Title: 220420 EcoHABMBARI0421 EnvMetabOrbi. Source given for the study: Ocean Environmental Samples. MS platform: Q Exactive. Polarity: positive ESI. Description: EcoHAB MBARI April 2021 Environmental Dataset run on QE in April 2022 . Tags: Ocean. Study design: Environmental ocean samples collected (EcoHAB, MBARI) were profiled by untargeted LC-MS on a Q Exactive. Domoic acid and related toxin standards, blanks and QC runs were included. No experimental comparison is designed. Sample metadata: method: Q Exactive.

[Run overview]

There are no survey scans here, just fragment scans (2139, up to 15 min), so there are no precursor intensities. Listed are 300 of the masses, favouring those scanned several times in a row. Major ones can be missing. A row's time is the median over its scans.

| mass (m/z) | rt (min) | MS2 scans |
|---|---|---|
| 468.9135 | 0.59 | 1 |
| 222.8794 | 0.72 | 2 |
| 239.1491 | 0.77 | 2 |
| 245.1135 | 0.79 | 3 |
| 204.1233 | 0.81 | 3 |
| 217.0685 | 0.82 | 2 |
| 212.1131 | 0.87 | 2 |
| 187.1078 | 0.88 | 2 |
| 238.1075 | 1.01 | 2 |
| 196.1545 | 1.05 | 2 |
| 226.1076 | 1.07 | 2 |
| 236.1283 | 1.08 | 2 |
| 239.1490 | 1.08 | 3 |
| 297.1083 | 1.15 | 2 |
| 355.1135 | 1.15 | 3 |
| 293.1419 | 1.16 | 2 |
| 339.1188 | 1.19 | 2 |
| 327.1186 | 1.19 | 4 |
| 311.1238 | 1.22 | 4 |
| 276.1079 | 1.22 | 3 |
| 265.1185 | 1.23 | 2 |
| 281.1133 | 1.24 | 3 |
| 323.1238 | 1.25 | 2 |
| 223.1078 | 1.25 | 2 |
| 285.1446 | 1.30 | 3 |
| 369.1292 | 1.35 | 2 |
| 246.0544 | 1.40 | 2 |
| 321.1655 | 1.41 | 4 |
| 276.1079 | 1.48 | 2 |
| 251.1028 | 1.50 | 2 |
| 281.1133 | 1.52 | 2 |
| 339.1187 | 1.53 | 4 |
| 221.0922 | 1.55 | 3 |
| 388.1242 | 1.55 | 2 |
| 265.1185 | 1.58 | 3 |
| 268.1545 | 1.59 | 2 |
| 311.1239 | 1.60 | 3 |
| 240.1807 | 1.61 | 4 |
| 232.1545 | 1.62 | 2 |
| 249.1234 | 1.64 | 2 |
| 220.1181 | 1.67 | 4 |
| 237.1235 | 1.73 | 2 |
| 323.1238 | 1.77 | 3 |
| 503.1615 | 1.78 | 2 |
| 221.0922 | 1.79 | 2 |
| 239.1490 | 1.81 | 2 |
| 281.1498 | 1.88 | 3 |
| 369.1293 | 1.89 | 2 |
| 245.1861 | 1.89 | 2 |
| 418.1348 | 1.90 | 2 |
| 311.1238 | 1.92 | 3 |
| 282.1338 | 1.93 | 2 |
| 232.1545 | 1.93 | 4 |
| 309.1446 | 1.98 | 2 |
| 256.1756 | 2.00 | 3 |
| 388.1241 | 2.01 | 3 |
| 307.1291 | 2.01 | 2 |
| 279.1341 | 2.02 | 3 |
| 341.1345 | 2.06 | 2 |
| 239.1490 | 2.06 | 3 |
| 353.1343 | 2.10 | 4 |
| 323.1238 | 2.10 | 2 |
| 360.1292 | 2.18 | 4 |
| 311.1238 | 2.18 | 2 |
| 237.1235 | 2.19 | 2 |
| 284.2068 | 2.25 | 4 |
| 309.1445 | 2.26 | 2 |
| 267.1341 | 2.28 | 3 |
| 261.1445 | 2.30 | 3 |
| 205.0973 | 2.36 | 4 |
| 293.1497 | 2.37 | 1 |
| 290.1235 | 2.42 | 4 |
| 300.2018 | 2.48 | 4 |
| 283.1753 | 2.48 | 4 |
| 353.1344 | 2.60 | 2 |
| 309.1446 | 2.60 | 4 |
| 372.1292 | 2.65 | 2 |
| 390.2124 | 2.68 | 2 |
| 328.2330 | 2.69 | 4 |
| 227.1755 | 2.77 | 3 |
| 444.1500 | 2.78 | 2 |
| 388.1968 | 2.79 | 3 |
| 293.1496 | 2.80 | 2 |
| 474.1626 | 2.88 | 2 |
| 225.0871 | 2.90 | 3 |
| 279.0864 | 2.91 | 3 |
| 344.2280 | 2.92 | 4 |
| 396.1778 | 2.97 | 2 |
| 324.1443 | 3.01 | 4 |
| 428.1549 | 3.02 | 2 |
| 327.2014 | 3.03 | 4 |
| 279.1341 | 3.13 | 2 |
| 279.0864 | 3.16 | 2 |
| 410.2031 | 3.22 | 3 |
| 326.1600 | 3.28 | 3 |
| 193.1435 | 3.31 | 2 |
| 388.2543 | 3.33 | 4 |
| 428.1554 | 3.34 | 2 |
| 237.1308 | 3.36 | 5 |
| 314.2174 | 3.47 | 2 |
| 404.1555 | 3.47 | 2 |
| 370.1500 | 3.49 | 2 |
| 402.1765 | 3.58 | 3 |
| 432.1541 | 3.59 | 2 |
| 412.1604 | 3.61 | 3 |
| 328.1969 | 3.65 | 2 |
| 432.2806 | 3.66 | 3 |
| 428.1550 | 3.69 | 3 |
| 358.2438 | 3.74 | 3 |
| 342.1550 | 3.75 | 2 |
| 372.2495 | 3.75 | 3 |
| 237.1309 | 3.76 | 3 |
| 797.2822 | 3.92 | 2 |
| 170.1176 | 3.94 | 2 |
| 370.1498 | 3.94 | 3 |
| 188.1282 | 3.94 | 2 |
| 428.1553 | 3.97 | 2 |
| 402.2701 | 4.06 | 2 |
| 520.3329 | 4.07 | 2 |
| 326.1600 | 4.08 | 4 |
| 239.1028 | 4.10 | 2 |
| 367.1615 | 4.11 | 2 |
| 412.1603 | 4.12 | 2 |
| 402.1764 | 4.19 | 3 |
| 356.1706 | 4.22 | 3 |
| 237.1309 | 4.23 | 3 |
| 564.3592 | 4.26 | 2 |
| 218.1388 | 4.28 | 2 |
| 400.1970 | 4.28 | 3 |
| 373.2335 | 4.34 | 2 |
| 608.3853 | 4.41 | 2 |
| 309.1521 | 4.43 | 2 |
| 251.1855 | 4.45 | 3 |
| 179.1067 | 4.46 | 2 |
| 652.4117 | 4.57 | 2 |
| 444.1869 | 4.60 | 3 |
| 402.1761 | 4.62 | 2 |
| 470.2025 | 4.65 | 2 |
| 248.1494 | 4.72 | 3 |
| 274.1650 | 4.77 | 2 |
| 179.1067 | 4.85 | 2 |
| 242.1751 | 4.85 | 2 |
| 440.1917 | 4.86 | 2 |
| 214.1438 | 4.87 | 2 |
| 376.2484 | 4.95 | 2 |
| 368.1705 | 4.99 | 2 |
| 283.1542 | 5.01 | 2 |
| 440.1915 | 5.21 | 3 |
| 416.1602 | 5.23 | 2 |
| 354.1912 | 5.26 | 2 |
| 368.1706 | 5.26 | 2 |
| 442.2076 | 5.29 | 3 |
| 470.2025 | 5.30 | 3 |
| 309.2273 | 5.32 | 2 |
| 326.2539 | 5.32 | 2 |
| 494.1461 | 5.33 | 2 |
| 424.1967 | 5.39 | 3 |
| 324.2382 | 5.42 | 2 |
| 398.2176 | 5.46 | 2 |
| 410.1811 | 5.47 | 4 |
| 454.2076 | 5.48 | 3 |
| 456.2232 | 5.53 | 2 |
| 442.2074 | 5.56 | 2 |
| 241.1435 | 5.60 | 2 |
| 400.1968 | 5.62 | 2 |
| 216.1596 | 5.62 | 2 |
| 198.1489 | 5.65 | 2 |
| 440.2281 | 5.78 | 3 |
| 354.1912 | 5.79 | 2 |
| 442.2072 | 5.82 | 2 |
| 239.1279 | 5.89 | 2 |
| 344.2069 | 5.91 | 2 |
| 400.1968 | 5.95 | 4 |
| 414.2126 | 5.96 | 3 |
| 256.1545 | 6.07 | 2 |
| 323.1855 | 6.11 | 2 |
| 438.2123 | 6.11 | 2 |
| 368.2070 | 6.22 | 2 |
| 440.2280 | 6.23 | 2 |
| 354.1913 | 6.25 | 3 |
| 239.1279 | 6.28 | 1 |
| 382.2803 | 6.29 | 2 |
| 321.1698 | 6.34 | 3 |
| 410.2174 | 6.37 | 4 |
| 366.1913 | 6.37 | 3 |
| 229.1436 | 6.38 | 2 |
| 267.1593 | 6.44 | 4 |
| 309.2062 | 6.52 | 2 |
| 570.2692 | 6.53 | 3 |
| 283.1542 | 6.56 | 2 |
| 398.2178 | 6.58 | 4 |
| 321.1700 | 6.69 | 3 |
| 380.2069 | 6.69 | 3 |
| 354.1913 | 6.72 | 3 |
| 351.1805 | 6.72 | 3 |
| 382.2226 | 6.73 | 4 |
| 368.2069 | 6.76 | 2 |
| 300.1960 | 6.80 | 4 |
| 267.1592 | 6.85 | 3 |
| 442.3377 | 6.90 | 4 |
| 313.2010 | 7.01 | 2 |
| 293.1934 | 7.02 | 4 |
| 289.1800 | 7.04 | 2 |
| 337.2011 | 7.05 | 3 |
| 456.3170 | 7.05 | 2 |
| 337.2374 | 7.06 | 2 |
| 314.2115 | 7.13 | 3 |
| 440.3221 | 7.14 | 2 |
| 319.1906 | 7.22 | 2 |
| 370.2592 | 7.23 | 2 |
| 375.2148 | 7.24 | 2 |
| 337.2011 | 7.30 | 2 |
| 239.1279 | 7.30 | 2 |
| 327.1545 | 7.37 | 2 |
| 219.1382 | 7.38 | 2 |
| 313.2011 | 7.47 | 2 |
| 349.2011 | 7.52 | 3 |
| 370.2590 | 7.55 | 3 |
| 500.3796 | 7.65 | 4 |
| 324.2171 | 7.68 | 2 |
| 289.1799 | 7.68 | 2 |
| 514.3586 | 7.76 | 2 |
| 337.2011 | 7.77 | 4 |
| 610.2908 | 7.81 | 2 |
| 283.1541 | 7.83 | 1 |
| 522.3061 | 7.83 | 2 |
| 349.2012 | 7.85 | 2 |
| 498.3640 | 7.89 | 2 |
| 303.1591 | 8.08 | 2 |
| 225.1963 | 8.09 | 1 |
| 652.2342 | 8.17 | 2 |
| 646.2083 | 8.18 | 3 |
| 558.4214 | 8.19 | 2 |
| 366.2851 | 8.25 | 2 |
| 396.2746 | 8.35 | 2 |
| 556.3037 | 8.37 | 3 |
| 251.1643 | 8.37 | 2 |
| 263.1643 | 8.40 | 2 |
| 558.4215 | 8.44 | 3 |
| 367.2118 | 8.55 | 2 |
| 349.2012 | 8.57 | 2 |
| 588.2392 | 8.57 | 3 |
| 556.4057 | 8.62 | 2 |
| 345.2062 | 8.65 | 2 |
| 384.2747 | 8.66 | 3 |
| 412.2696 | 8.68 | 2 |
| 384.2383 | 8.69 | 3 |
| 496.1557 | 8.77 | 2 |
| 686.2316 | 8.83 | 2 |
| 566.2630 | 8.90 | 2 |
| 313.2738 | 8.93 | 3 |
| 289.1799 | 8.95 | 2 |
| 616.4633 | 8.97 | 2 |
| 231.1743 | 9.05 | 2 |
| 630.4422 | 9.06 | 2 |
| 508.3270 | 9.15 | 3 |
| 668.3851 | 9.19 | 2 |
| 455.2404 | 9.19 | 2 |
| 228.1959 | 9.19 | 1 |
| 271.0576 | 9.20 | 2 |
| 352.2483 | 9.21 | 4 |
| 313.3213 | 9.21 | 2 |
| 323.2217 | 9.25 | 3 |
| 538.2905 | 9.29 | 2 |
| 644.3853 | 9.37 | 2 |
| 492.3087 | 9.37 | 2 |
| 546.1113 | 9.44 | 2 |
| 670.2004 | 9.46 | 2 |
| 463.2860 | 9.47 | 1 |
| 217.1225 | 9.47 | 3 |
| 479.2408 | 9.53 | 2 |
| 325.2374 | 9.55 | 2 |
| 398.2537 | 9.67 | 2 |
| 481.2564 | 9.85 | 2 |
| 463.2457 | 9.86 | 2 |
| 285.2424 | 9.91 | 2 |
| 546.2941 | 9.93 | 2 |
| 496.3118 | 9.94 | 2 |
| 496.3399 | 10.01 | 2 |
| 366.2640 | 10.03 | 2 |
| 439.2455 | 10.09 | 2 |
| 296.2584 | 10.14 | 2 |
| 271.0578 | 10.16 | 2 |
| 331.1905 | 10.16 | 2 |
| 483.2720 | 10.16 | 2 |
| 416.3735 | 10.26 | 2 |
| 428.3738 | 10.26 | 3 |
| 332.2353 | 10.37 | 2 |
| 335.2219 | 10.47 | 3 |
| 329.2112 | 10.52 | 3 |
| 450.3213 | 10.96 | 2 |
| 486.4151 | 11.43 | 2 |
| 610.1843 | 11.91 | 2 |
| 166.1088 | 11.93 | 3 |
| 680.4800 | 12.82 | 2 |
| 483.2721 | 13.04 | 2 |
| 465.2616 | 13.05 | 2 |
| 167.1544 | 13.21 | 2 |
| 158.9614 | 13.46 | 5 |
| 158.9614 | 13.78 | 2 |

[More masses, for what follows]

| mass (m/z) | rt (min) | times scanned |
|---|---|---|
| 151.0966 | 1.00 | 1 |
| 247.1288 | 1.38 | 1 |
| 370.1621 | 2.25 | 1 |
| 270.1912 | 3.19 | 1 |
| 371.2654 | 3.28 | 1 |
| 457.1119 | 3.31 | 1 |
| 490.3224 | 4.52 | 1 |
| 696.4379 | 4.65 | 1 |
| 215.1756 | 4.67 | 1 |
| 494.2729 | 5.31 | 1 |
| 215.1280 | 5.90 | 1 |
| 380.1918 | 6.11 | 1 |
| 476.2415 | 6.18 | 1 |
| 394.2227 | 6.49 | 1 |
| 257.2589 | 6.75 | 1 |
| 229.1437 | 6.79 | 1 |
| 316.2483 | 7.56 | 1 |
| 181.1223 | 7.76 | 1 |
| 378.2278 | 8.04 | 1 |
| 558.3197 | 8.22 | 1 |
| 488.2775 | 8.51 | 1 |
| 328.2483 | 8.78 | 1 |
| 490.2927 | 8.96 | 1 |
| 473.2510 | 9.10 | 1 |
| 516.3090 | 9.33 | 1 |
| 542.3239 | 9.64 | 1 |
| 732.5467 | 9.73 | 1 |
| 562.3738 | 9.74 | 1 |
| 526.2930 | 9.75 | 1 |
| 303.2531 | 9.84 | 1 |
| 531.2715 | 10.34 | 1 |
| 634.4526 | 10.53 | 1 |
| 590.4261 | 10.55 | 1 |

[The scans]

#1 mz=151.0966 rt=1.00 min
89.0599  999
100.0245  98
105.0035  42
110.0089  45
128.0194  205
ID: Likely Triethylene glycol, OCCOCCOCCO (C6H14O4, [M+H]+). Confidence 0.80. Class: Organooxygen compounds.
Chance of each structure for C6H14O4 [M+H]+: Triethylene glycol, OCCOCCOCCO: 0.80; other: 0.20
Peak assignments: 89.0599 C4H9O2+ (*CCOCCO)

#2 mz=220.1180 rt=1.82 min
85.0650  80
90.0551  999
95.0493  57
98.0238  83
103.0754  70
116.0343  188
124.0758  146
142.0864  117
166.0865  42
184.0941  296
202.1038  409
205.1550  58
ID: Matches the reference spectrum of pantothenic acid. Formula C9H17NO5, ion [M+H]+, structure CC(C)(CO)C(O)C(=O)NCCC(=O)O. (Organic oxygen compounds / Organooxygen compounds).
Peak assignments: 166.0865 C9H12NO2+ loss of 3 H2O; 142.0864 C7H12NO2+ loss of C2H6O3; 124.0758 C7H10NO+; 116.0343 C4H6NO3+ (*C(=O)NCCC(=O)O); 103.0754 C5H11O2+ (*C(O)C(C)(C)CO); 98.0238 C4H4NO2+; 95.0493 C6H7O+; 90.0551 C3H8NO2+ loss of C6H10O3; 85.0650 C5H9O+ loss of C4H9NO4

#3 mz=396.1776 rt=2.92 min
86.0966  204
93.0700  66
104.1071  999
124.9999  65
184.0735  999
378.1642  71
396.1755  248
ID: A weak lead: LPC 8:2;O, C16H30NO8P, [M+H]+. Confidence 0.77.
Peak assignments: 396.1755 precursor; 184.0735 C5H15NO4P+; 124.9999 C2H6O4P+; 104.1071 C5H14NO+; 93.0700 C7H9+; 86.0966 C5H12N+

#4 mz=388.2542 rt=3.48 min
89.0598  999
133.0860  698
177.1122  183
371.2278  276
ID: C16H34O9, seen as [M+NH4]+; assigned to Octaethylene glycol, OCCOCCOCCOCCOCCOCCOCCOCCO. Confidence 0.91. Class: Organooxygen compounds.
Chance of each structure for C16H34O9 [M+NH4]+: Octaethylene glycol, OCCOCCOCCOCCOCCOCCOCCOCCO: 0.91; other: 0.09
Peak assignments: 371.2278 C16H35O9+ loss of NH3; 177.1122 C8H17O4+ (*CCOCCOCCOCCO); 133.0860 C6H13O3+ (*CCOCCOCCO); 89.0598 C4H9O2+ (*CCOCCO)

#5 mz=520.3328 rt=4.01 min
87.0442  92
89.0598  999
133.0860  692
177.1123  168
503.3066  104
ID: Putatively undecaethylene glycol (C22H46O12, [M+NH4]+): OCCOCCOCCOCCOCCOCCOCCOCCOCCOCCOCCO. Class: Organic oxygen compounds > Organooxygen compounds.
Peak assignments: 503.3066 C22H47O12+ loss of NH3; 177.1123 C8H17O4+ (*CCOCCOCCOCCO); 133.0860 C6H13O3+ (*CCOCCOCCO); 89.0598 C4H9O2+ (*CCOCCO); 87.0442 C4H7O2+

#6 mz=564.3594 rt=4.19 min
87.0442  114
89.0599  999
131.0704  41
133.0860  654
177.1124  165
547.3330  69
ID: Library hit: dodecaethylene glycol; C24H50O13; [M+NH4]+; OCCOCCOCCOCCOCCOCCOCCOCCOCCOCCOCCOCCO. Belongs to Organic oxygen compounds / Organooxygen compounds.
Peak assignments: 547.3330 C24H51O13+ loss of NH3; 177.1124 C8H17O4+ (*CCOCCOCCOCCO); 133.0860 C6H13O3+ (*CCOCCOCCO); 131.0704 C6H11O3+; 89.0599 C4H9O2+ (*CCOCCO); 87.0442 C4H7O2+

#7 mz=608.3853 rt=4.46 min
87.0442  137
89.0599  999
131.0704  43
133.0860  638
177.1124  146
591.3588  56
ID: C26H54O14, [M+NH4]+: HO-PEG13-OH or an isomer (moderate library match). OCCOCCOCCOCCOCCOCCOCCOCCOCCOCCOCCOCCOCCO.
Peak assignments: 177.1124 C8H17O4+; 133.0860 C6H13O3+; 89.0599 C4H9O2+; 87.0442 C4H7O2+

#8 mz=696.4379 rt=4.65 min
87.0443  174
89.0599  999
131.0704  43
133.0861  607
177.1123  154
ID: Likely HO-PEG15-OH, OCCOCCOCCOCCOCCOCCOCCOCCOCCOCCOCCOCCOCCOCCOCCO (C30H62O16, [M+NH4]+). Confidence 0.89. Class: Organooxygen compounds.
Chance of each structure for C30H62O16 [M+NH4]+: HO-PEG15-OH, OCCOCCOCCOCCOCCOCCOCCOCCOCCOCCOCCOCCOCCOCCOCCO: 0.89; other: 0.11
Peak assignments: 177.1123 C8H17O4+ (*CCOCCOCCOCCO); 133.0861 C6H13O3+ (*CCOCCOCCO); 131.0704 C6H11O3+; 89.0599 C4H9O2+ (*CCOCCO); 87.0443 C4H7O2+

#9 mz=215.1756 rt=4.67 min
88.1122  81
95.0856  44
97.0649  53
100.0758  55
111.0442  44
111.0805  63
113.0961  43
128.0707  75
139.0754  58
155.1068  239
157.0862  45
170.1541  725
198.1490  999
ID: Tentatively N'-pentylhexanediamide, CCCCCNC(=O)CCCCC(N)=O (C11H22N2O2, [M+H]+). Confidence 0.53.
Chance of each structure for C11H22N2O2 [M+H]+: N'-pentylhexanediamide, CCCCCNC(=O)CCCCC(N)=O: 0.53; N'-(3-methylbutyl)hexanediamide, CC(C)CCNC(=O)CCCCC(N)=O: 0.09; other: 0.38
Peak assignments: 198.1490 C11H20NO2+ loss of NH3; 170.1541 C10H20NO+ loss of CH3NO; 155.1068 C9H15O2+ loss of C2H8N2; 128.0707 C6H10NO2+ loss of C5H13N; 113.0961 C7H13O+ loss of C4H10N2O; 111.0805 C7H11O+ loss of C4H12N2O; 111.0442 C6H7O2+; 100.0758 C5H10NO+ loss of C6H13NO; 97.0649 C6H9O+ loss of C5H14N2O; 95.0856 C7H11+ loss of C4H12N2O2; 88.1122 C5H14N+ loss of C6H9NO2

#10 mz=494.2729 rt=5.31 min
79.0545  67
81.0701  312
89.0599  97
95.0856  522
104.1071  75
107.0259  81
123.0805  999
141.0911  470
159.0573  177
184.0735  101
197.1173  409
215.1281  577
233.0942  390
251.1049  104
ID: Tentatively OCCOCCOCCOCCOCCOCCOCCOCCOCCOCCCl (C20H41ClO10, [M+NH4]+). Confidence 0.61. Class: Organooxygen compounds. A better scan would help confirm this.
Chance of each structure for C20H41ClO10 [M+NH4]+: OCCOCCOCCOCCOCCOCCOCCOCCOCCOCCCl: 0.61; other: 0.39
Peak assignments: 251.1049 C11H20ClO4+; 233.0942 C11H18ClO3+; 215.1281 C11H19O4+; 197.1173 C11H17O3+; 159.0573 C8H12ClO+; 141.0911 C8H13O2+; 123.0805 C8H11O+; 107.0259 C4H8ClO+; 95.0856 C7H11+; 89.0599 C4H9O2+; 81.0701 C6H9+; 79.0545 C6H7+

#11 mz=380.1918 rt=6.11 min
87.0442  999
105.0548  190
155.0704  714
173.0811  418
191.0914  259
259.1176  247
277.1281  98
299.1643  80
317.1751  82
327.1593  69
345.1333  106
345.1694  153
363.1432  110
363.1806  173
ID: Tentatively CC(O)CC(=O)OC(C)CC(=O)OC(C)CC(=O)OC(C)CC(=O)O (C16H26O9, [M+NH4]+). Confidence 0.69.
Chance of each structure for C16H26O9 [M+NH4]+: CC(O)CC(=O)OC(C)CC(=O)OC(C)CC(=O)OC(C)CC(=O)O: 0.69; other: 0.31
Peak assignments: 277.1281 C12H21O7+ loss of C4H9NO2; 259.1176 C12H19O6+ loss of C4H11NO3; 191.0914 C8H15O5+ loss of C8H15NO4; 173.0811 C8H13O4+; 155.0704 C8H11O3+; 105.0548 C4H9O3+; 87.0442 C4H7O2+

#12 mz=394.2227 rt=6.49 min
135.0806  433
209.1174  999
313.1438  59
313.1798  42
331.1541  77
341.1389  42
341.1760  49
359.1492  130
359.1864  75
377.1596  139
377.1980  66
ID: [M+NH4]+ of C21H28O6; probably Bisphenol A bis(2,3-dihydroxypropyl) ether, CC(C)(c1ccc(OCC(O)CO)cc1)c1ccc(OCC(O)CO)cc1 or a near isomer. Confidence 0.89. Class: Benzene and substituted derivatives.
Chance of each structure for C21H28O6 [M+NH4]+: Bisphenol A bis(2,3-dihydroxypropyl) ether, CC(C)(c1ccc(OCC(O)CO)cc1)c1ccc(OCC(O)CO)cc1: 0.44; other: 0.56
Peak assignments: 359.1864 C21H27O5+ loss of H2O + NH3; 341.1760 C21H25O4+ loss of 2 H2O + NH3; 331.1541 C19H23O5+; 313.1798 C20H25O3+; 313.1438 C19H21O4+; 209.1174 C12H17O3+ loss of C9H15NO3; 135.0806 C9H11O+

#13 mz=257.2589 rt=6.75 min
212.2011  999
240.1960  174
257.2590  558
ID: Likely N-[3-(dimethylamino)propyl]decanamide, CCCCCCCCCC(=O)NCCCN(C)C (C15H32N2O, [M+H]+). Confidence 0.77. Class: Fatty Acyls.
Chance of each structure for C15H32N2O [M+H]+: N-[3-(dimethylamino)propyl]decanamide, CCCCCCCCCC(=O)NCCCN(C)C: 0.77; other: 0.23
Peak assignments: 257.2590 precursor; 212.2011 C13H26NO+ loss of C2H7N

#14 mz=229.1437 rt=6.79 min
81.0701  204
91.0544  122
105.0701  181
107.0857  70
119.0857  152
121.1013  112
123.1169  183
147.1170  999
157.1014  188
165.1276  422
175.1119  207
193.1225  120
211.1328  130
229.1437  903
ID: C12H20O4, [M+H]+: FA 12:2;O2 or an isomer (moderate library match). Only the carbons, unsaturation and extra oxygens of the chain are known. Belongs to fatty acid.
Peak assignments: 229.1437 precursor; 193.1225 C12H17O2+ loss of 2 H2O; 175.1119 C12H15O+ loss of 3 H2O; 165.1276 C11H17O+ loss of CH2O2 + H2O; 157.1014 C12H13+; 147.1170 C11H15+; 123.1169 C9H15+ loss of C3H6O4; 121.1013 C9H13+ loss of C3H8O4; 119.0857 C9H11+; 107.0857 C8H11+ loss of C4H10O4; 105.0701 C8H9+; 91.0544 C7H7+; 81.0701 C6H9+ loss of C6H12O4

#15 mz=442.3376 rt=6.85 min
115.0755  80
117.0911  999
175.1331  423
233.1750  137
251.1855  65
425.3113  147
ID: Likely PPG (7), CC(O)COC(C)COC(C)COC(C)COC(C)COC(C)COC(C)CO (C21H44O8, [M+NH4]+). Confidence 0.76. Class: Organooxygen compounds.
Chance of each structure for C21H44O8 [M+NH4]+: PPG (7), CC(O)COC(C)COC(C)COC(C)COC(C)COC(C)COC(C)CO: 0.76; CC(O)COCC(C)OCC(C)OCC(C)OCC(C)OCC(C)OCC(C)O: 0.04; other: 0.20
Peak assignments: 425.3113 C21H45O8+ loss of NH3; 251.1855 C12H27O5+ loss of C9H21NO3; 233.1750 C12H25O4+; 175.1331 C9H19O3+; 117.0911 C6H13O2+; 115.0755 C6H11O2+

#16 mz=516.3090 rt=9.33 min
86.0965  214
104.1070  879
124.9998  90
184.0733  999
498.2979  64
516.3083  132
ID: Level 3: LPC 18:4 | C26H46NO7P | [M+H]+.
Peak assignments: 516.3083 precursor; 498.2979 C26H45NO6P+ loss of H2O; 184.0733 C5H15NO4P+; 124.9998 C2H6O4P+; 104.1070 C5H14NO+; 86.0965 C5H12N+

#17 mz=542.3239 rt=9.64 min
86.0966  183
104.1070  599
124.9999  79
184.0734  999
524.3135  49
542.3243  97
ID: Level 3: LPC 20:5 | C28H48NO7P | [M+H]+.
Peak assignments: 542.3243 precursor; 524.3135 C28H47NO6P+ loss of H2O; 184.0734 C5H15NO4P+; 124.9999 C2H6O4P+; 104.1070 C5H14NO+; 86.0966 C5H12N+

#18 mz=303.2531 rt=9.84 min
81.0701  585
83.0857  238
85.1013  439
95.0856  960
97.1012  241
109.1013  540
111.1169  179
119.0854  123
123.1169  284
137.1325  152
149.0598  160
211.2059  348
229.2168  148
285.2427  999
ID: A weak lead: MG 14:0, C17H34O4, [M+H]+. Confidence 0.62.
Peak assignments: 285.2427 C17H33O3+ loss of H2O; 229.2168 C14H29O2+ loss of C3H6O2; 211.2059 C14H27O+ loss of C3H8O3; 137.1325 C10H17+; 123.1169 C9H15+; 119.0854 C9H11+; 111.1169 C8H15+ loss of C9H20O4; 109.1013 C8H13+; 97.1012 C7H13+; 95.0856 C7H11+; 85.1013 C6H13+; 83.0857 C6H11+; 81.0701 C6H9+

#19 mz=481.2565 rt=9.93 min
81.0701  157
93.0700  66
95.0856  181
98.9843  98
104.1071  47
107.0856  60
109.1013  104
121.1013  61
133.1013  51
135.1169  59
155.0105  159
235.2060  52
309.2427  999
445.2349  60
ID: Lipid LPG 16:2 (C22H41O9P, [M+H]+); chains and positions are not fixed. Confidence 0.91.
Peak assignments: 445.2349 C22H38O7P+ loss of 2 H2O; 309.2427 C19H33O3+ loss of C3H9O6P; 235.2060 C16H27O+; 155.0105 C3H8O5P+; 135.1169 C10H15+; 133.1013 C10H13+; 121.1013 C9H13+; 109.1013 C8H13+; 107.0856 C8H11+; 98.9843 H4O4P+; 95.0856 C7H11+; 93.0700 C7H9+; 81.0701 C6H9+

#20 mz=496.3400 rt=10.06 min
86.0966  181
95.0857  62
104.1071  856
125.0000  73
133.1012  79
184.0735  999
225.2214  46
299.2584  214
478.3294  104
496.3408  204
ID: Level 3: LPC 16:0 | C24H50NO7P | [M+H]+.
Peak assignments: 496.3408 precursor; 478.3294 C24H49NO6P+ loss of H2O; 299.2584 C18H35O3+ loss of C6H16NO4P; 225.2214 C15H29O+; 184.0735 C5H15NO4P+; 133.1012 C10H13+; 125.0000 C2H6O4P+; 104.1071 C5H14NO+; 95.0857 C7H11+; 86.0966 C5H12N+

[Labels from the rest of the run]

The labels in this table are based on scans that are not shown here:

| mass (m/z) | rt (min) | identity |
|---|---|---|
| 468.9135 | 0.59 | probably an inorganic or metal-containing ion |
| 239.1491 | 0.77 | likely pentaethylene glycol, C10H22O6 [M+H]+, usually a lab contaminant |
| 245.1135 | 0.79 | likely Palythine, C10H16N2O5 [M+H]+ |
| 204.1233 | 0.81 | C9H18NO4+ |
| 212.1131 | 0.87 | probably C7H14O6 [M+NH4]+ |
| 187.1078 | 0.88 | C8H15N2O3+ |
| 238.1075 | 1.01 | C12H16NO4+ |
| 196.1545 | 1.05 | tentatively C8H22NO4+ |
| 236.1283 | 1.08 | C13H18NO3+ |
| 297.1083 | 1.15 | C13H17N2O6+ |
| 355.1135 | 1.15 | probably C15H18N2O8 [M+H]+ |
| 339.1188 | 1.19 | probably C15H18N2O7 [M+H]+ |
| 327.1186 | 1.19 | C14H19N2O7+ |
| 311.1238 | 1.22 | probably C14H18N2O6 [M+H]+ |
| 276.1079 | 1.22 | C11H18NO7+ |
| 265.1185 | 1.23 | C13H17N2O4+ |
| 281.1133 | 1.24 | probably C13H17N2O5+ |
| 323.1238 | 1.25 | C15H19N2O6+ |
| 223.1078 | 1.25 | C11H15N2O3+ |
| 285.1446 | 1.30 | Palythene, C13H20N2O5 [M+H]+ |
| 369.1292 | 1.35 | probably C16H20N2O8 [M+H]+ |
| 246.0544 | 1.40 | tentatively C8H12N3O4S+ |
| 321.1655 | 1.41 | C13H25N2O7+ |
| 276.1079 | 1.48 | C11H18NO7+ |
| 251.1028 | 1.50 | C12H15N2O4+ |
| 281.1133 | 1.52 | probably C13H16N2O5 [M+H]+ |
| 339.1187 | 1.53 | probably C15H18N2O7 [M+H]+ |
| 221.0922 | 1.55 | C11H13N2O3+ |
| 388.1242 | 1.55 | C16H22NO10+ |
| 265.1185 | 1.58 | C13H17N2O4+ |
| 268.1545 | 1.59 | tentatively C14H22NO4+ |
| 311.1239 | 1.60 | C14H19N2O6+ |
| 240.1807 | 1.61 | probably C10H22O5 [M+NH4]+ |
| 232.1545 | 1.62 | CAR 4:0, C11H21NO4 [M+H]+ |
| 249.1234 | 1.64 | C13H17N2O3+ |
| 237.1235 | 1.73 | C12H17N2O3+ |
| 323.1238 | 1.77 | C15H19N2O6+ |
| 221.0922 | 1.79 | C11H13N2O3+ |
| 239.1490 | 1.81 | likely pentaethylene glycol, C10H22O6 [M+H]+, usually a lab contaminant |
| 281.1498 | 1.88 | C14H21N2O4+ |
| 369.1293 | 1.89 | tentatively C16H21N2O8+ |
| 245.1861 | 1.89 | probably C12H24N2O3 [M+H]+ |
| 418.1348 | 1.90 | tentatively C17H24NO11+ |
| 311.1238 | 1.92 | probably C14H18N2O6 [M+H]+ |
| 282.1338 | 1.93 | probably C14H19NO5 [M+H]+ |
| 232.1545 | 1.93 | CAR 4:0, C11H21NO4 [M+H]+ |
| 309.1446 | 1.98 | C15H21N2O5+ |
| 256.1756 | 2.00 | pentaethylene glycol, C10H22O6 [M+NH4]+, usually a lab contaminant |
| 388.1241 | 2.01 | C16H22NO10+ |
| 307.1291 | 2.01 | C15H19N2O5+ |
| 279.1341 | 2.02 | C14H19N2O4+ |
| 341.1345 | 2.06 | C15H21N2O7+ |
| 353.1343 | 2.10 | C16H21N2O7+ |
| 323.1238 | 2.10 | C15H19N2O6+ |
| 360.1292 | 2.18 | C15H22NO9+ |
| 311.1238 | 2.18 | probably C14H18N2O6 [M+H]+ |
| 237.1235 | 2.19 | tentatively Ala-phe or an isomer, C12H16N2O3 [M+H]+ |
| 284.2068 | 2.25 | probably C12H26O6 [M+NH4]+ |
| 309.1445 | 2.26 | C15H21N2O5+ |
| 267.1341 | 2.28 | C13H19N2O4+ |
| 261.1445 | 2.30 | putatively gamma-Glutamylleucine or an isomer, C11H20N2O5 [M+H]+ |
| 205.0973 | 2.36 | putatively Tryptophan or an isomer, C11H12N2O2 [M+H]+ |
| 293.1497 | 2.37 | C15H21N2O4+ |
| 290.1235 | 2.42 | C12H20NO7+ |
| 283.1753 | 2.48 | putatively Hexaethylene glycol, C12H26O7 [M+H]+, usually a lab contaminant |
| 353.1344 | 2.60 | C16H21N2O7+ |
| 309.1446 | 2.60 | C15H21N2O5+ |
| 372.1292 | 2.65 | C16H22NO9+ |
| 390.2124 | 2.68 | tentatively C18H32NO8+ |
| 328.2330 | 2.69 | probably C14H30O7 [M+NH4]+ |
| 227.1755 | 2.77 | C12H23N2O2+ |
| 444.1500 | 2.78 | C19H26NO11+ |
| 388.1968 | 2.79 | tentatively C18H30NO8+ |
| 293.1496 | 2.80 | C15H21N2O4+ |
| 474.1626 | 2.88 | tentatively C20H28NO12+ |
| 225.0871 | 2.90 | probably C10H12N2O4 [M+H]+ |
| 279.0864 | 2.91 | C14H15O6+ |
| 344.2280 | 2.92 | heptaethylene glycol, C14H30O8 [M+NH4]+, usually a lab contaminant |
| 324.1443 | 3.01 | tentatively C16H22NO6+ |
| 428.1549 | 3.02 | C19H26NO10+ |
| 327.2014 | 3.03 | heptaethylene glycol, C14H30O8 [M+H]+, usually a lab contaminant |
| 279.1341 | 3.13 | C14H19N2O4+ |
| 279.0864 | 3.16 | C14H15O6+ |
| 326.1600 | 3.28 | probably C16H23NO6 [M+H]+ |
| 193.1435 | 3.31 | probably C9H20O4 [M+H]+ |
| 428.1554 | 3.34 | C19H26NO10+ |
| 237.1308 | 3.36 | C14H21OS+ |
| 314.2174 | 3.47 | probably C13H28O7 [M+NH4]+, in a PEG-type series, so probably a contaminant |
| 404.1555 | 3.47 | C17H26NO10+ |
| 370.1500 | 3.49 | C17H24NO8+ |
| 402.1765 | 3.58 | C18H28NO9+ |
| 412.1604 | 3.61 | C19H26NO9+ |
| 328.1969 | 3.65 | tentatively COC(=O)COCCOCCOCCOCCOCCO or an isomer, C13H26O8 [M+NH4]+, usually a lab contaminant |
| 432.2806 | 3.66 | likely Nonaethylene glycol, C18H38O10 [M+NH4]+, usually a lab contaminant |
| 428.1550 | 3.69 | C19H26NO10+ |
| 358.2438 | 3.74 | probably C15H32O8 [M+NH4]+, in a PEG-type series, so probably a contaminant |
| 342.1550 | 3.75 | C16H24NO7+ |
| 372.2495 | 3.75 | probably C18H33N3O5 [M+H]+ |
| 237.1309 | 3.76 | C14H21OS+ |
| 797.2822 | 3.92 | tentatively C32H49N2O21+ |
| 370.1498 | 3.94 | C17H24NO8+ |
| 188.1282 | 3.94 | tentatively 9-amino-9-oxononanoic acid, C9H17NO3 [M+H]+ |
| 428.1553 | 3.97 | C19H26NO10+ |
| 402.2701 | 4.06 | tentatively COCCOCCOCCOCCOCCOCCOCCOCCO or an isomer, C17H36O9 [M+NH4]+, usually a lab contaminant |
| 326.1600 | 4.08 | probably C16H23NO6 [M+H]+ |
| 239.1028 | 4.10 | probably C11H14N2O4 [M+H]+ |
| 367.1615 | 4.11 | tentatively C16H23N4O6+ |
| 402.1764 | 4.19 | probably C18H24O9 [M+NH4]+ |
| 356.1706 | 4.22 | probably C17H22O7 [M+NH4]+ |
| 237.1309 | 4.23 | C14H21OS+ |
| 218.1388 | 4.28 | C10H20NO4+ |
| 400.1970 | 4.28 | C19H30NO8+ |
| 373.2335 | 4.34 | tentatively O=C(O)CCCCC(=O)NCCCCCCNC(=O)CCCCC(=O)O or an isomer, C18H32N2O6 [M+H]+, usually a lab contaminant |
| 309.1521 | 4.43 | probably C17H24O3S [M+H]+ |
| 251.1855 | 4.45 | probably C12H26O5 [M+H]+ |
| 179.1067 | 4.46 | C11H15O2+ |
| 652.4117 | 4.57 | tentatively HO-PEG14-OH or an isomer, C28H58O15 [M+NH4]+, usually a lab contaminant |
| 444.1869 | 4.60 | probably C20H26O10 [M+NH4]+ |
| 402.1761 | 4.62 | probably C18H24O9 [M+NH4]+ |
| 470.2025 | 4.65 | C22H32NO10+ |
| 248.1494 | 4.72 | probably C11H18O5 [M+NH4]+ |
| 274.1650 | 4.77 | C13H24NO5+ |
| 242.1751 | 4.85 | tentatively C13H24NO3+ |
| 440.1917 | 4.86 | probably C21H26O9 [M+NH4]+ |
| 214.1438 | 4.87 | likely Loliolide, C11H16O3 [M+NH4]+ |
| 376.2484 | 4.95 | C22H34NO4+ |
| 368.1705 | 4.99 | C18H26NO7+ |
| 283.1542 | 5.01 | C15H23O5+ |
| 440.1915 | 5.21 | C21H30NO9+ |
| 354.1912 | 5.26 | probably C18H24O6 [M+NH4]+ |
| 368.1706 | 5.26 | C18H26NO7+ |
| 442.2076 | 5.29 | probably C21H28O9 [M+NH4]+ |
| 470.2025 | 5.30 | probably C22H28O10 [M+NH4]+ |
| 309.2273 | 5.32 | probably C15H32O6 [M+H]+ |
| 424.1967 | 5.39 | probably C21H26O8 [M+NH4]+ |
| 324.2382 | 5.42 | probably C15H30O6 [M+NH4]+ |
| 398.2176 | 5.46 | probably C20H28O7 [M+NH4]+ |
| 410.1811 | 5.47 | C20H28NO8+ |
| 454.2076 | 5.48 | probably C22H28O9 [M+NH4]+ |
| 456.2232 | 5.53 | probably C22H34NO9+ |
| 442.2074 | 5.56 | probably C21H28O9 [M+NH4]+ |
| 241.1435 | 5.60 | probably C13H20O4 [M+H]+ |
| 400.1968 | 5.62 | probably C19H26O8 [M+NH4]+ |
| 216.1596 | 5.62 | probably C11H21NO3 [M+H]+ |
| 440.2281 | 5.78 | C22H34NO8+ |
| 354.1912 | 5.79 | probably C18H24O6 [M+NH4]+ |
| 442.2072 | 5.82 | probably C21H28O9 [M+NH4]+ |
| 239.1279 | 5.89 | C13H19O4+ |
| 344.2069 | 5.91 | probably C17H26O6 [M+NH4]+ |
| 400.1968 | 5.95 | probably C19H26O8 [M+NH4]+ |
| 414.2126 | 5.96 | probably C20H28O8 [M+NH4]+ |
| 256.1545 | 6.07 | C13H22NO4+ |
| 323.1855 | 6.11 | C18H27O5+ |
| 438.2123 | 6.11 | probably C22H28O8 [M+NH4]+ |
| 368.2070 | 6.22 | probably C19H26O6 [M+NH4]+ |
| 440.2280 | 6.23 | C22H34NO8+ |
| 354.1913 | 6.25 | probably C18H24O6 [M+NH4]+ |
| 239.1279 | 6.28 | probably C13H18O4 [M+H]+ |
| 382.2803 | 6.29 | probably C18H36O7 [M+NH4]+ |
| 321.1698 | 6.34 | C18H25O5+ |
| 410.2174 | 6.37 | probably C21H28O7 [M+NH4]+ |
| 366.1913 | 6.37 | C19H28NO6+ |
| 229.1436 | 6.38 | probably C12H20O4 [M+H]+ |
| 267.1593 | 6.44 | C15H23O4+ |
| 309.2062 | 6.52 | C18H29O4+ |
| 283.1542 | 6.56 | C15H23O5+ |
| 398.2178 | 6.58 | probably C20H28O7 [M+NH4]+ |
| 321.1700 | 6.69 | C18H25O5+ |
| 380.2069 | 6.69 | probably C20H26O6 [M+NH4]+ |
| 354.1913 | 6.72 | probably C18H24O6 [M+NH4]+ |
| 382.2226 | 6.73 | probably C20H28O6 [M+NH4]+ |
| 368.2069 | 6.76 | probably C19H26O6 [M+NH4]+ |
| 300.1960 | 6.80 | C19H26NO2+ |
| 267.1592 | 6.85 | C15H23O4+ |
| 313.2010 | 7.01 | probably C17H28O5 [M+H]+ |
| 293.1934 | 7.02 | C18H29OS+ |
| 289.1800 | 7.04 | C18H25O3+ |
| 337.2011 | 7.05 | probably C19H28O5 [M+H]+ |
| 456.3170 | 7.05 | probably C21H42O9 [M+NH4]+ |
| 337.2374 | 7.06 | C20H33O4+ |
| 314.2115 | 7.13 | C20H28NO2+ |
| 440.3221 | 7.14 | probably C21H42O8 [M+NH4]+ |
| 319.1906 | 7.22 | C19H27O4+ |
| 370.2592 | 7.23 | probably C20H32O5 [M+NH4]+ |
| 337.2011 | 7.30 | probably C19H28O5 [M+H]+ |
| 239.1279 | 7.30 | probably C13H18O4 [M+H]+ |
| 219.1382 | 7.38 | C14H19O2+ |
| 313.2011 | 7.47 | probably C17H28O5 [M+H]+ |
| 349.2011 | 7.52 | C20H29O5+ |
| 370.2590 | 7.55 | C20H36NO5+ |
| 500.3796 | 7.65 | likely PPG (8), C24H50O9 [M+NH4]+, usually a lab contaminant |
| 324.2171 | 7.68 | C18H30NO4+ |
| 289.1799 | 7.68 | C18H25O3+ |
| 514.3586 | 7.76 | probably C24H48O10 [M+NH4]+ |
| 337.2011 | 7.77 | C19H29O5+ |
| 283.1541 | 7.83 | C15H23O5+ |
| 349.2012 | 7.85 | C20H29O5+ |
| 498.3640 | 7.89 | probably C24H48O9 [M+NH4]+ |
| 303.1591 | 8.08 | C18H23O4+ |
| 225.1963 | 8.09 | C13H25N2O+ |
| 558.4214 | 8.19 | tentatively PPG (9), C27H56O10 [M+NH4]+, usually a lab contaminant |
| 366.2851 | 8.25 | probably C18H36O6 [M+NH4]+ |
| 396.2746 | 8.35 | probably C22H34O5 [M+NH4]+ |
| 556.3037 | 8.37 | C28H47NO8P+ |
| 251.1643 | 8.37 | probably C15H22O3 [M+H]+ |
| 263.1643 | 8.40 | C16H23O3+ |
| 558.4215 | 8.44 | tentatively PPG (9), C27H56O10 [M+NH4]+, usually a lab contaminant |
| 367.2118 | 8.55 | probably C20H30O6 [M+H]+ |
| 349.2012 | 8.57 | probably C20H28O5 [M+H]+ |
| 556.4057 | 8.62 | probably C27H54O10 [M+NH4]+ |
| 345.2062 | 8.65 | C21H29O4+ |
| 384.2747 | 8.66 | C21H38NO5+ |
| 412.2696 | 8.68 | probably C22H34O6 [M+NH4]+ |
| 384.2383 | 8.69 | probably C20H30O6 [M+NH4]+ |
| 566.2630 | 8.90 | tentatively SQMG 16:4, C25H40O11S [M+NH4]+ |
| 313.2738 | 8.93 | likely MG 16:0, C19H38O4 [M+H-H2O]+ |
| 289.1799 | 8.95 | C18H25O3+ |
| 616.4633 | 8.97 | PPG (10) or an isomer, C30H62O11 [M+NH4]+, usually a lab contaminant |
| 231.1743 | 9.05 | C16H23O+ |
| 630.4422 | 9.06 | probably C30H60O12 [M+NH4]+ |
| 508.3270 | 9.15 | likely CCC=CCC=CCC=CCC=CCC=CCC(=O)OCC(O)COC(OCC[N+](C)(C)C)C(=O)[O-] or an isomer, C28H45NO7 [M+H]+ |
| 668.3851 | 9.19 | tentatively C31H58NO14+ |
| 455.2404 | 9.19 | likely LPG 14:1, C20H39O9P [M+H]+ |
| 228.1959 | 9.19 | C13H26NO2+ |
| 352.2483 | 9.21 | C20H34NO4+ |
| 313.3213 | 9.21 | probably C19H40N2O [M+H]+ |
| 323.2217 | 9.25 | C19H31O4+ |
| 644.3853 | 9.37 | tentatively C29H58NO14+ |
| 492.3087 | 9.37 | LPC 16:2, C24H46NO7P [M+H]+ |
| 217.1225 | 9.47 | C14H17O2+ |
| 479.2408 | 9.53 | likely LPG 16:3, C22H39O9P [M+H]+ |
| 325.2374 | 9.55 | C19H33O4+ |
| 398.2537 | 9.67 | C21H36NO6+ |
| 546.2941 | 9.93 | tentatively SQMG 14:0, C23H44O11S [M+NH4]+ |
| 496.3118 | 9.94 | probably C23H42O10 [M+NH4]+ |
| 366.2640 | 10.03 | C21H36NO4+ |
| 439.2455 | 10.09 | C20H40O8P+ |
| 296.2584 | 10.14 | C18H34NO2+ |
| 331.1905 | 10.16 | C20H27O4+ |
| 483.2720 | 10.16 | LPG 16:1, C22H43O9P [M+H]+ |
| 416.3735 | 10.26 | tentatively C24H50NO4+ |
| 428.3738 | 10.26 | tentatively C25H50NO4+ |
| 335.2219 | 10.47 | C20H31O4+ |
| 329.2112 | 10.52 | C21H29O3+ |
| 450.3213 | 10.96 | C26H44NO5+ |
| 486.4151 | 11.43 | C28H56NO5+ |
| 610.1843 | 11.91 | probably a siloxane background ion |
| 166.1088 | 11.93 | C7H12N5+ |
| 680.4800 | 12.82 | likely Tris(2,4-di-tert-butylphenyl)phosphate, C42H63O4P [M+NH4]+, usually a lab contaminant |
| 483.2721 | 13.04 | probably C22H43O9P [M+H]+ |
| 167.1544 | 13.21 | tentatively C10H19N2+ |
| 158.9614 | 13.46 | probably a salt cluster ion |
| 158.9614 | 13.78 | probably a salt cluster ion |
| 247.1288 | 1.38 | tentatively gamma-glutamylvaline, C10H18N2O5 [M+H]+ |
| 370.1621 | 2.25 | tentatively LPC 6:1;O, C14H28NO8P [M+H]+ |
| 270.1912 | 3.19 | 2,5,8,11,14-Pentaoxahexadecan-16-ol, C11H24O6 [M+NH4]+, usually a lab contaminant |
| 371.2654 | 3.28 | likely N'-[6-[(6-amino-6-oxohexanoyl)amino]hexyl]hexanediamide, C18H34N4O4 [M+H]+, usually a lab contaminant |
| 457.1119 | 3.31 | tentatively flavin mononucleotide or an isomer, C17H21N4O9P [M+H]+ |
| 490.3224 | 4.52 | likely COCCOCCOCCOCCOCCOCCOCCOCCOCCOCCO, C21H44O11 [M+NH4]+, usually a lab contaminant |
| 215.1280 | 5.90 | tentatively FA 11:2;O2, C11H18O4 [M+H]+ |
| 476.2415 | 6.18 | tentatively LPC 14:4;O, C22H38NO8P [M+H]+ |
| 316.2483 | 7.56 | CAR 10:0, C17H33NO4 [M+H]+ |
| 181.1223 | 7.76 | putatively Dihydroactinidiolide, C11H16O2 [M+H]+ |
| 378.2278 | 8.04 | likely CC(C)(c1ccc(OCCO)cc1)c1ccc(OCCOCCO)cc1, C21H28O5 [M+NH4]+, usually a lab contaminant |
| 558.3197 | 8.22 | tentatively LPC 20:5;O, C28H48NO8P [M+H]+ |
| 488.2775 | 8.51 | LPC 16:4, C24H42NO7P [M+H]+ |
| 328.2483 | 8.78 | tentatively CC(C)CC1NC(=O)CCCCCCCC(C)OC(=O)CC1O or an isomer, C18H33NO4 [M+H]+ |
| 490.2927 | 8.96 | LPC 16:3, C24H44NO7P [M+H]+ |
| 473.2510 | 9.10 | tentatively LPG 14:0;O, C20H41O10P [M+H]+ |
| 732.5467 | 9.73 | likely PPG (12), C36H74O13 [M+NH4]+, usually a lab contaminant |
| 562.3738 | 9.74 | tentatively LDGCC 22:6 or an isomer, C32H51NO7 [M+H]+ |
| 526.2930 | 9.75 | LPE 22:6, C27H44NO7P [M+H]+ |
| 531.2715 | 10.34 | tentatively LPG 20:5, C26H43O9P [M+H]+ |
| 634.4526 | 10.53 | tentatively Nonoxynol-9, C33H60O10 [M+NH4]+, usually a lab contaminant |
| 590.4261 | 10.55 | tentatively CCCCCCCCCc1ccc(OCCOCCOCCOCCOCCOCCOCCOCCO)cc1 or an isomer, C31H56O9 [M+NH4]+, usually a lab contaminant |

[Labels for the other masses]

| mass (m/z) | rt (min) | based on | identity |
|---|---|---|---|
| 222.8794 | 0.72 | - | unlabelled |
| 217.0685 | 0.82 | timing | probably [M+Na]+ of the molecule that gives 212.1131 (C7H14O6) |
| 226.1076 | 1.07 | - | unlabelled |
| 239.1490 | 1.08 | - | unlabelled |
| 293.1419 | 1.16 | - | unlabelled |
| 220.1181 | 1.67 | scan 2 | putatively pantothenic acid, C9H17NO5 [M+H]+ |
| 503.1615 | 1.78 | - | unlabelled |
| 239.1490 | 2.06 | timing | probably [M+H]+ of the molecule that gives 256.1756 (pentaethylene glycol), usually a lab contaminant |
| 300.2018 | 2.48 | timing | probably [M+NH4]+ of the molecule that gives 283.1753 (putatively Hexaethylene glycol), usually a lab contaminant |
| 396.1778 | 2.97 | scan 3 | tentatively LPC 8:2;O, C16H30NO8P [M+H]+ |
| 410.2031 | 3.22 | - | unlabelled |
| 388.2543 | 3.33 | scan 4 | Octaethylene glycol, C16H34O9 [M+NH4]+, usually a lab contaminant |
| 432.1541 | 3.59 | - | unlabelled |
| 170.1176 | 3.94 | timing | probably [M+H-H2O]+ of the molecule that gives 188.1282 (tentatively 9-amino-9-oxononanoic acid) |
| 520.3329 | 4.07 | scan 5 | putatively undecaethylene glycol, C22H46O12 [M+NH4]+, usually a lab contaminant |
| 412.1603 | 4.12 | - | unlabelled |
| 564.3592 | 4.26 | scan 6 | putatively dodecaethylene glycol, C24H50O13 [M+NH4]+, usually a lab contaminant |
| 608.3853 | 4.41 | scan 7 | tentatively HO-PEG13-OH or an isomer, C26H54O14 [M+NH4]+, usually a lab contaminant |
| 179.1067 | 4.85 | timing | probably [M+H-H2O]+ of the molecule that gives 214.1438 (likely Loliolide) |
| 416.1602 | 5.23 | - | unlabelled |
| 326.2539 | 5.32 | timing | probably [M+NH4]+ of the molecule that gives 309.2273 (C15H32O6) |
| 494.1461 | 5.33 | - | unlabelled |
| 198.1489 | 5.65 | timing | probably [M+H-H2O]+ of the molecule that gives 216.1596 (C11H21NO3) |
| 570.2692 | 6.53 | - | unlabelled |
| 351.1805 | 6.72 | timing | probably [M+H]+ of the molecule that gives 368.2069 (C19H26O6) |
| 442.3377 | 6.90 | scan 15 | likely PPG (7), C21H44O8 [M+NH4]+, usually a lab contaminant |
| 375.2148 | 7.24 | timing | probably [M+Na]+ of the molecule that gives 370.2592 (C20H32O5) |
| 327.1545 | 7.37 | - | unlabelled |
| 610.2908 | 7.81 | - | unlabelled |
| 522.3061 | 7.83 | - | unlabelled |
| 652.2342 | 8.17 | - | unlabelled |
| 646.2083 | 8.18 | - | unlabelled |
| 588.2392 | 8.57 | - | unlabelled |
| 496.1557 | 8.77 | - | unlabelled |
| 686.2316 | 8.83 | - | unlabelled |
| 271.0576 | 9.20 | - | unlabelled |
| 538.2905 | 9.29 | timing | probably [M+Na]+ of the molecule that gives 516.3090 (LPC 18:4) |
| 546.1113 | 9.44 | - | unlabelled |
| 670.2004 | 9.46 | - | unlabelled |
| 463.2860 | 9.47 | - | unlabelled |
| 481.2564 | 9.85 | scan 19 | LPG 16:2, C22H41O9P [M+H]+ |
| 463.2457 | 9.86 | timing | probably [M+H-H2O]+ of the molecule that gives 481.2564 (LPG 16:2) |
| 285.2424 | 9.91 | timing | probably [M+H-H2O]+ of the molecule that gives 303.2531 (tentatively MG 14:0) |
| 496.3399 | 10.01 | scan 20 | LPC 16:0, C24H50NO7P [M+H]+ |
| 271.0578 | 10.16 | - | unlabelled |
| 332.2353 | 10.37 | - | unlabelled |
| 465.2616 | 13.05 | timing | probably [M+H-H2O]+ of the molecule that gives 483.2721 (C22H43O9P) |
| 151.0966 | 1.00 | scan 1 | likely Triethylene glycol, C6H14O4 [M+H]+, usually a lab contaminant |
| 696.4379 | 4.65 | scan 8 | likely HO-PEG15-OH, C30H62O16 [M+NH4]+, usually a lab contaminant |
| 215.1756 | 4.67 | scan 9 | tentatively N'-pentylhexanediamide, C11H22N2O2 [M+H]+ |
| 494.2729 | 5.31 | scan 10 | tentatively OCCOCCOCCOCCOCCOCCOCCOCCOCCOCCCl, C20H41ClO10 [M+NH4]+, usually a lab contaminant |
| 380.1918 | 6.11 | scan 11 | tentatively CC(O)CC(=O)OC(C)CC(=O)OC(C)CC(=O)OC(C)CC(=O)O, C16H26O9 [M+NH4]+ |
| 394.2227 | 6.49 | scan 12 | likely Bisphenol A bis(2,3-dihydroxypropyl) ether or an isomer, C21H28O6 [M+NH4]+, usually a lab contaminant |
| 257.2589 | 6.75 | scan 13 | likely N-[3-(dimethylamino)propyl]decanamide, C15H32N2O [M+H]+, usually a lab contaminant |
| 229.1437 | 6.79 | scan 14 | tentatively FA 12:2;O2 or an isomer, C12H20O4 [M+H]+ |
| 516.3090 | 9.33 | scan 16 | LPC 18:4, C26H46NO7P [M+H]+ |
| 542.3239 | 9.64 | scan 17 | LPC 20:5, C28H48NO7P [M+H]+ |
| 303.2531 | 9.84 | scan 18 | tentatively MG 14:0, C17H34O4 [M+H]+ |

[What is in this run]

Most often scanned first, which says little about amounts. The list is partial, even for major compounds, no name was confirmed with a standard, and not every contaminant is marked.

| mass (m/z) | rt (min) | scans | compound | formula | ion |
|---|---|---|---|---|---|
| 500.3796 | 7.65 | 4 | likely PPG (8), usually a lab contaminant | C24H50O9 | [M+NH4]+ |
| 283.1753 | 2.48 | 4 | putatively Hexaethylene glycol, usually a lab contaminant | C12H26O7 | [M+H]+ |
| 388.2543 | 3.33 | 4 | Octaethylene glycol, usually a lab contaminant | C16H34O9 | [M+NH4]+ |
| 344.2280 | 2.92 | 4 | heptaethylene glycol, usually a lab contaminant | C14H30O8 | [M+NH4]+ |
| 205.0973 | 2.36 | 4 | putatively Tryptophan or an isomer | C11H12N2O2 | [M+H]+ |
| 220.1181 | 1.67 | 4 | putatively pantothenic acid | C9H17NO5 | [M+H]+ |
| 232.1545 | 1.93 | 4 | CAR 4:0 | C11H21NO4 | [M+H]+ |
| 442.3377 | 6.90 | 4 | likely PPG (7), usually a lab contaminant | C21H44O8 | [M+NH4]+ |
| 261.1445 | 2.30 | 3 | putatively gamma-Glutamylleucine or an isomer | C11H20N2O5 | [M+H]+ |
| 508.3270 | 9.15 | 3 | likely CCC=CCC=CCC=CCC=CCC=CCC(=O)OCC(O)COC(OCC[N+](C)(C)C)C(=O)[O-] or an isomer | C28H45NO7 | [M+H]+ |
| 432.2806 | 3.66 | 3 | likely Nonaethylene glycol, usually a lab contaminant | C18H38O10 | [M+NH4]+ |
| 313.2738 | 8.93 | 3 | likely MG 16:0 | C19H38O4 | [M+H-H2O]+ |
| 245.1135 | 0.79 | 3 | likely Palythine | C10H16N2O5 | [M+H]+ |
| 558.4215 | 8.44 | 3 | tentatively PPG (9), usually a lab contaminant | C27H56O10 | [M+NH4]+ |
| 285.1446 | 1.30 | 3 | Palythene | C13H20N2O5 | [M+H]+ |
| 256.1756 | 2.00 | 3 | pentaethylene glycol, usually a lab contaminant | C10H22O6 | [M+NH4]+ |
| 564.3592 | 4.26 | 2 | putatively dodecaethylene glycol, usually a lab contaminant | C24H50O13 | [M+NH4]+ |
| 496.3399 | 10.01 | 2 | LPC 16:0 | C24H50NO7P | [M+H]+ |
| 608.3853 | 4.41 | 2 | tentatively HO-PEG13-OH or an isomer, usually a lab contaminant | C26H54O14 | [M+NH4]+ |
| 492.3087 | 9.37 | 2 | LPC 16:2 | C24H46NO7P | [M+H]+ |
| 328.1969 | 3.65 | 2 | tentatively COC(=O)COCCOCCOCCOCCOCCO or an isomer, usually a lab contaminant | C13H26O8 | [M+NH4]+ |
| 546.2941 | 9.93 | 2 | tentatively SQMG 14:0 | C23H44O11S | [M+NH4]+ |
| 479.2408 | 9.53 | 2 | likely LPG 16:3 | C22H39O9P | [M+H]+ |
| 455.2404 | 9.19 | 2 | likely LPG 14:1 | C20H39O9P | [M+H]+ |
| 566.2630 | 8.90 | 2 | tentatively SQMG 16:4 | C25H40O11S | [M+NH4]+ |
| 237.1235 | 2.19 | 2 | tentatively Ala-phe or an isomer | C12H16N2O3 | [M+H]+ |
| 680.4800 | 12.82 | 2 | likely Tris(2,4-di-tert-butylphenyl)phosphate, usually a lab contaminant | C42H63O4P | [M+NH4]+ |
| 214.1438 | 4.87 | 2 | likely Loliolide | C11H16O3 | [M+NH4]+ |
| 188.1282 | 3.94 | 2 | tentatively 9-amino-9-oxononanoic acid | C9H17NO3 | [M+H]+ |
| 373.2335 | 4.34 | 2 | tentatively O=C(O)CCCCC(=O)NCCCCCCNC(=O)CCCCC(=O)O or an isomer, usually a lab contaminant | C18H32N2O6 | [M+H]+ |
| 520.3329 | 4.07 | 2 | putatively undecaethylene glycol, usually a lab contaminant | C22H46O12 | [M+NH4]+ |
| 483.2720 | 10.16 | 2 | LPG 16:1 | C22H43O9P | [M+H]+ |
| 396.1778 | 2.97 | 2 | tentatively LPC 8:2;O | C16H30NO8P | [M+H]+ |
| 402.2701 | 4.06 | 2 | tentatively COCCOCCOCCOCCOCCOCCOCCOCCO or an isomer, usually a lab contaminant | C17H36O9 | [M+NH4]+ |
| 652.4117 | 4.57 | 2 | tentatively HO-PEG14-OH or an isomer, usually a lab contaminant | C28H58O15 | [M+NH4]+ |
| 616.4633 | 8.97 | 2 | PPG (10) or an isomer, usually a lab contaminant | C30H62O11 | [M+NH4]+ |
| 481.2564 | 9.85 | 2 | LPG 16:2 | C22H41O9P | [M+H]+ |
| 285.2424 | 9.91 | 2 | tentatively MG 14:0 | C17H34O4 | probably [M+H-H2O]+ |
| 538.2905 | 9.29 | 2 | LPC 18:4 | C26H46NO7P | probably [M+Na]+ |
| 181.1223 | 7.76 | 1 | putatively Dihydroactinidiolide | C11H16O2 | [M+H]+ |
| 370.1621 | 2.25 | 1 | tentatively LPC 6:1;O | C14H28NO8P | [M+H]+ |
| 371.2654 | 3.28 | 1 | likely N'-[6-[(6-amino-6-oxohexanoyl)amino]hexyl]hexanediamide, usually a lab contaminant | C18H34N4O4 | [M+H]+ |
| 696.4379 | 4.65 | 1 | likely HO-PEG15-OH, usually a lab contaminant | C30H62O16 | [M+NH4]+ |
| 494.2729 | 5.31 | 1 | tentatively OCCOCCOCCOCCOCCOCCOCCOCCOCCOCCCl, usually a lab contaminant | C20H41ClO10 | [M+NH4]+ |
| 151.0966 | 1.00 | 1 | likely Triethylene glycol, usually a lab contaminant | C6H14O4 | [M+H]+ |
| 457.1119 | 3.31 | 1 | tentatively flavin mononucleotide or an isomer | C17H21N4O9P | [M+H]+ |
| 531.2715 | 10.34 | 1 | tentatively LPG 20:5 | C26H43O9P | [M+H]+ |
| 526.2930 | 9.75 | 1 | LPE 22:6 | C27H44NO7P | [M+H]+ |
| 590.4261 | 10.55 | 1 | tentatively CCCCCCCCCc1ccc(OCCOCCOCCOCCOCCOCCOCCOCCO)cc1 or an isomer, usually a lab contaminant | C31H56O9 | [M+NH4]+ |
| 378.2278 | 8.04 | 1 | likely CC(C)(c1ccc(OCCO)cc1)c1ccc(OCCOCCO)cc1, usually a lab contaminant | C21H28O5 | [M+NH4]+ |
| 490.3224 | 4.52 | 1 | likely COCCOCCOCCOCCOCCOCCOCCOCCOCCOCCO, usually a lab contaminant | C21H44O11 | [M+NH4]+ |
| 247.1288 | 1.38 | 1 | tentatively gamma-glutamylvaline | C10H18N2O5 | [M+H]+ |
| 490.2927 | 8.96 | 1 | LPC 16:3 | C24H44NO7P | [M+H]+ |
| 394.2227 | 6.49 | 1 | likely Bisphenol A bis(2,3-dihydroxypropyl) ether or an isomer, usually a lab contaminant | C21H28O6 | [M+NH4]+ |
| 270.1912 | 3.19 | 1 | 2,5,8,11,14-Pentaoxahexadecan-16-ol, usually a lab contaminant | C11H24O6 | [M+NH4]+ |
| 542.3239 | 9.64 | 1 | LPC 20:5 | C28H48NO7P | [M+H]+ |
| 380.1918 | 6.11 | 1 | tentatively CC(O)CC(=O)OC(C)CC(=O)OC(C)CC(=O)OC(C)CC(=O)O | C16H26O9 | [M+NH4]+ |
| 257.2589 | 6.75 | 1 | likely N-[3-(dimethylamino)propyl]decanamide, usually a lab contaminant | C15H32N2O | [M+H]+ |
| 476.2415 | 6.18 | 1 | tentatively LPC 14:4;O | C22H38NO8P | [M+H]+ |
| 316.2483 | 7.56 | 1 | CAR 10:0 | C17H33NO4 | [M+H]+ |
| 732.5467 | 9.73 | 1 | likely PPG (12), usually a lab contaminant | C36H74O13 | [M+NH4]+ |
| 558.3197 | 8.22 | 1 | tentatively LPC 20:5;O | C28H48NO8P | [M+H]+ |
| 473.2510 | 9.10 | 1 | tentatively LPG 14:0;O | C20H41O10P | [M+H]+ |
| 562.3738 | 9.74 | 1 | tentatively LDGCC 22:6 or an isomer | C32H51NO7 | [M+H]+ |
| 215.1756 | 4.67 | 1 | tentatively N'-pentylhexanediamide | C11H22N2O2 | [M+H]+ |
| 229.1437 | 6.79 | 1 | tentatively FA 12:2;O2 or an isomer | C12H20O4 | [M+H]+ |
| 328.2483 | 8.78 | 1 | tentatively CC(C)CC1NC(=O)CCCCCCCC(C)OC(=O)CC1O or an isomer | C18H33NO4 | [M+H]+ |
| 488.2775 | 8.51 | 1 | LPC 16:4 | C24H42NO7P | [M+H]+ |
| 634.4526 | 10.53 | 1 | tentatively Nonoxynol-9, usually a lab contaminant | C33H60O10 | [M+NH4]+ |
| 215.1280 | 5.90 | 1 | tentatively FA 11:2;O2 | C11H18O4 | [M+H]+ |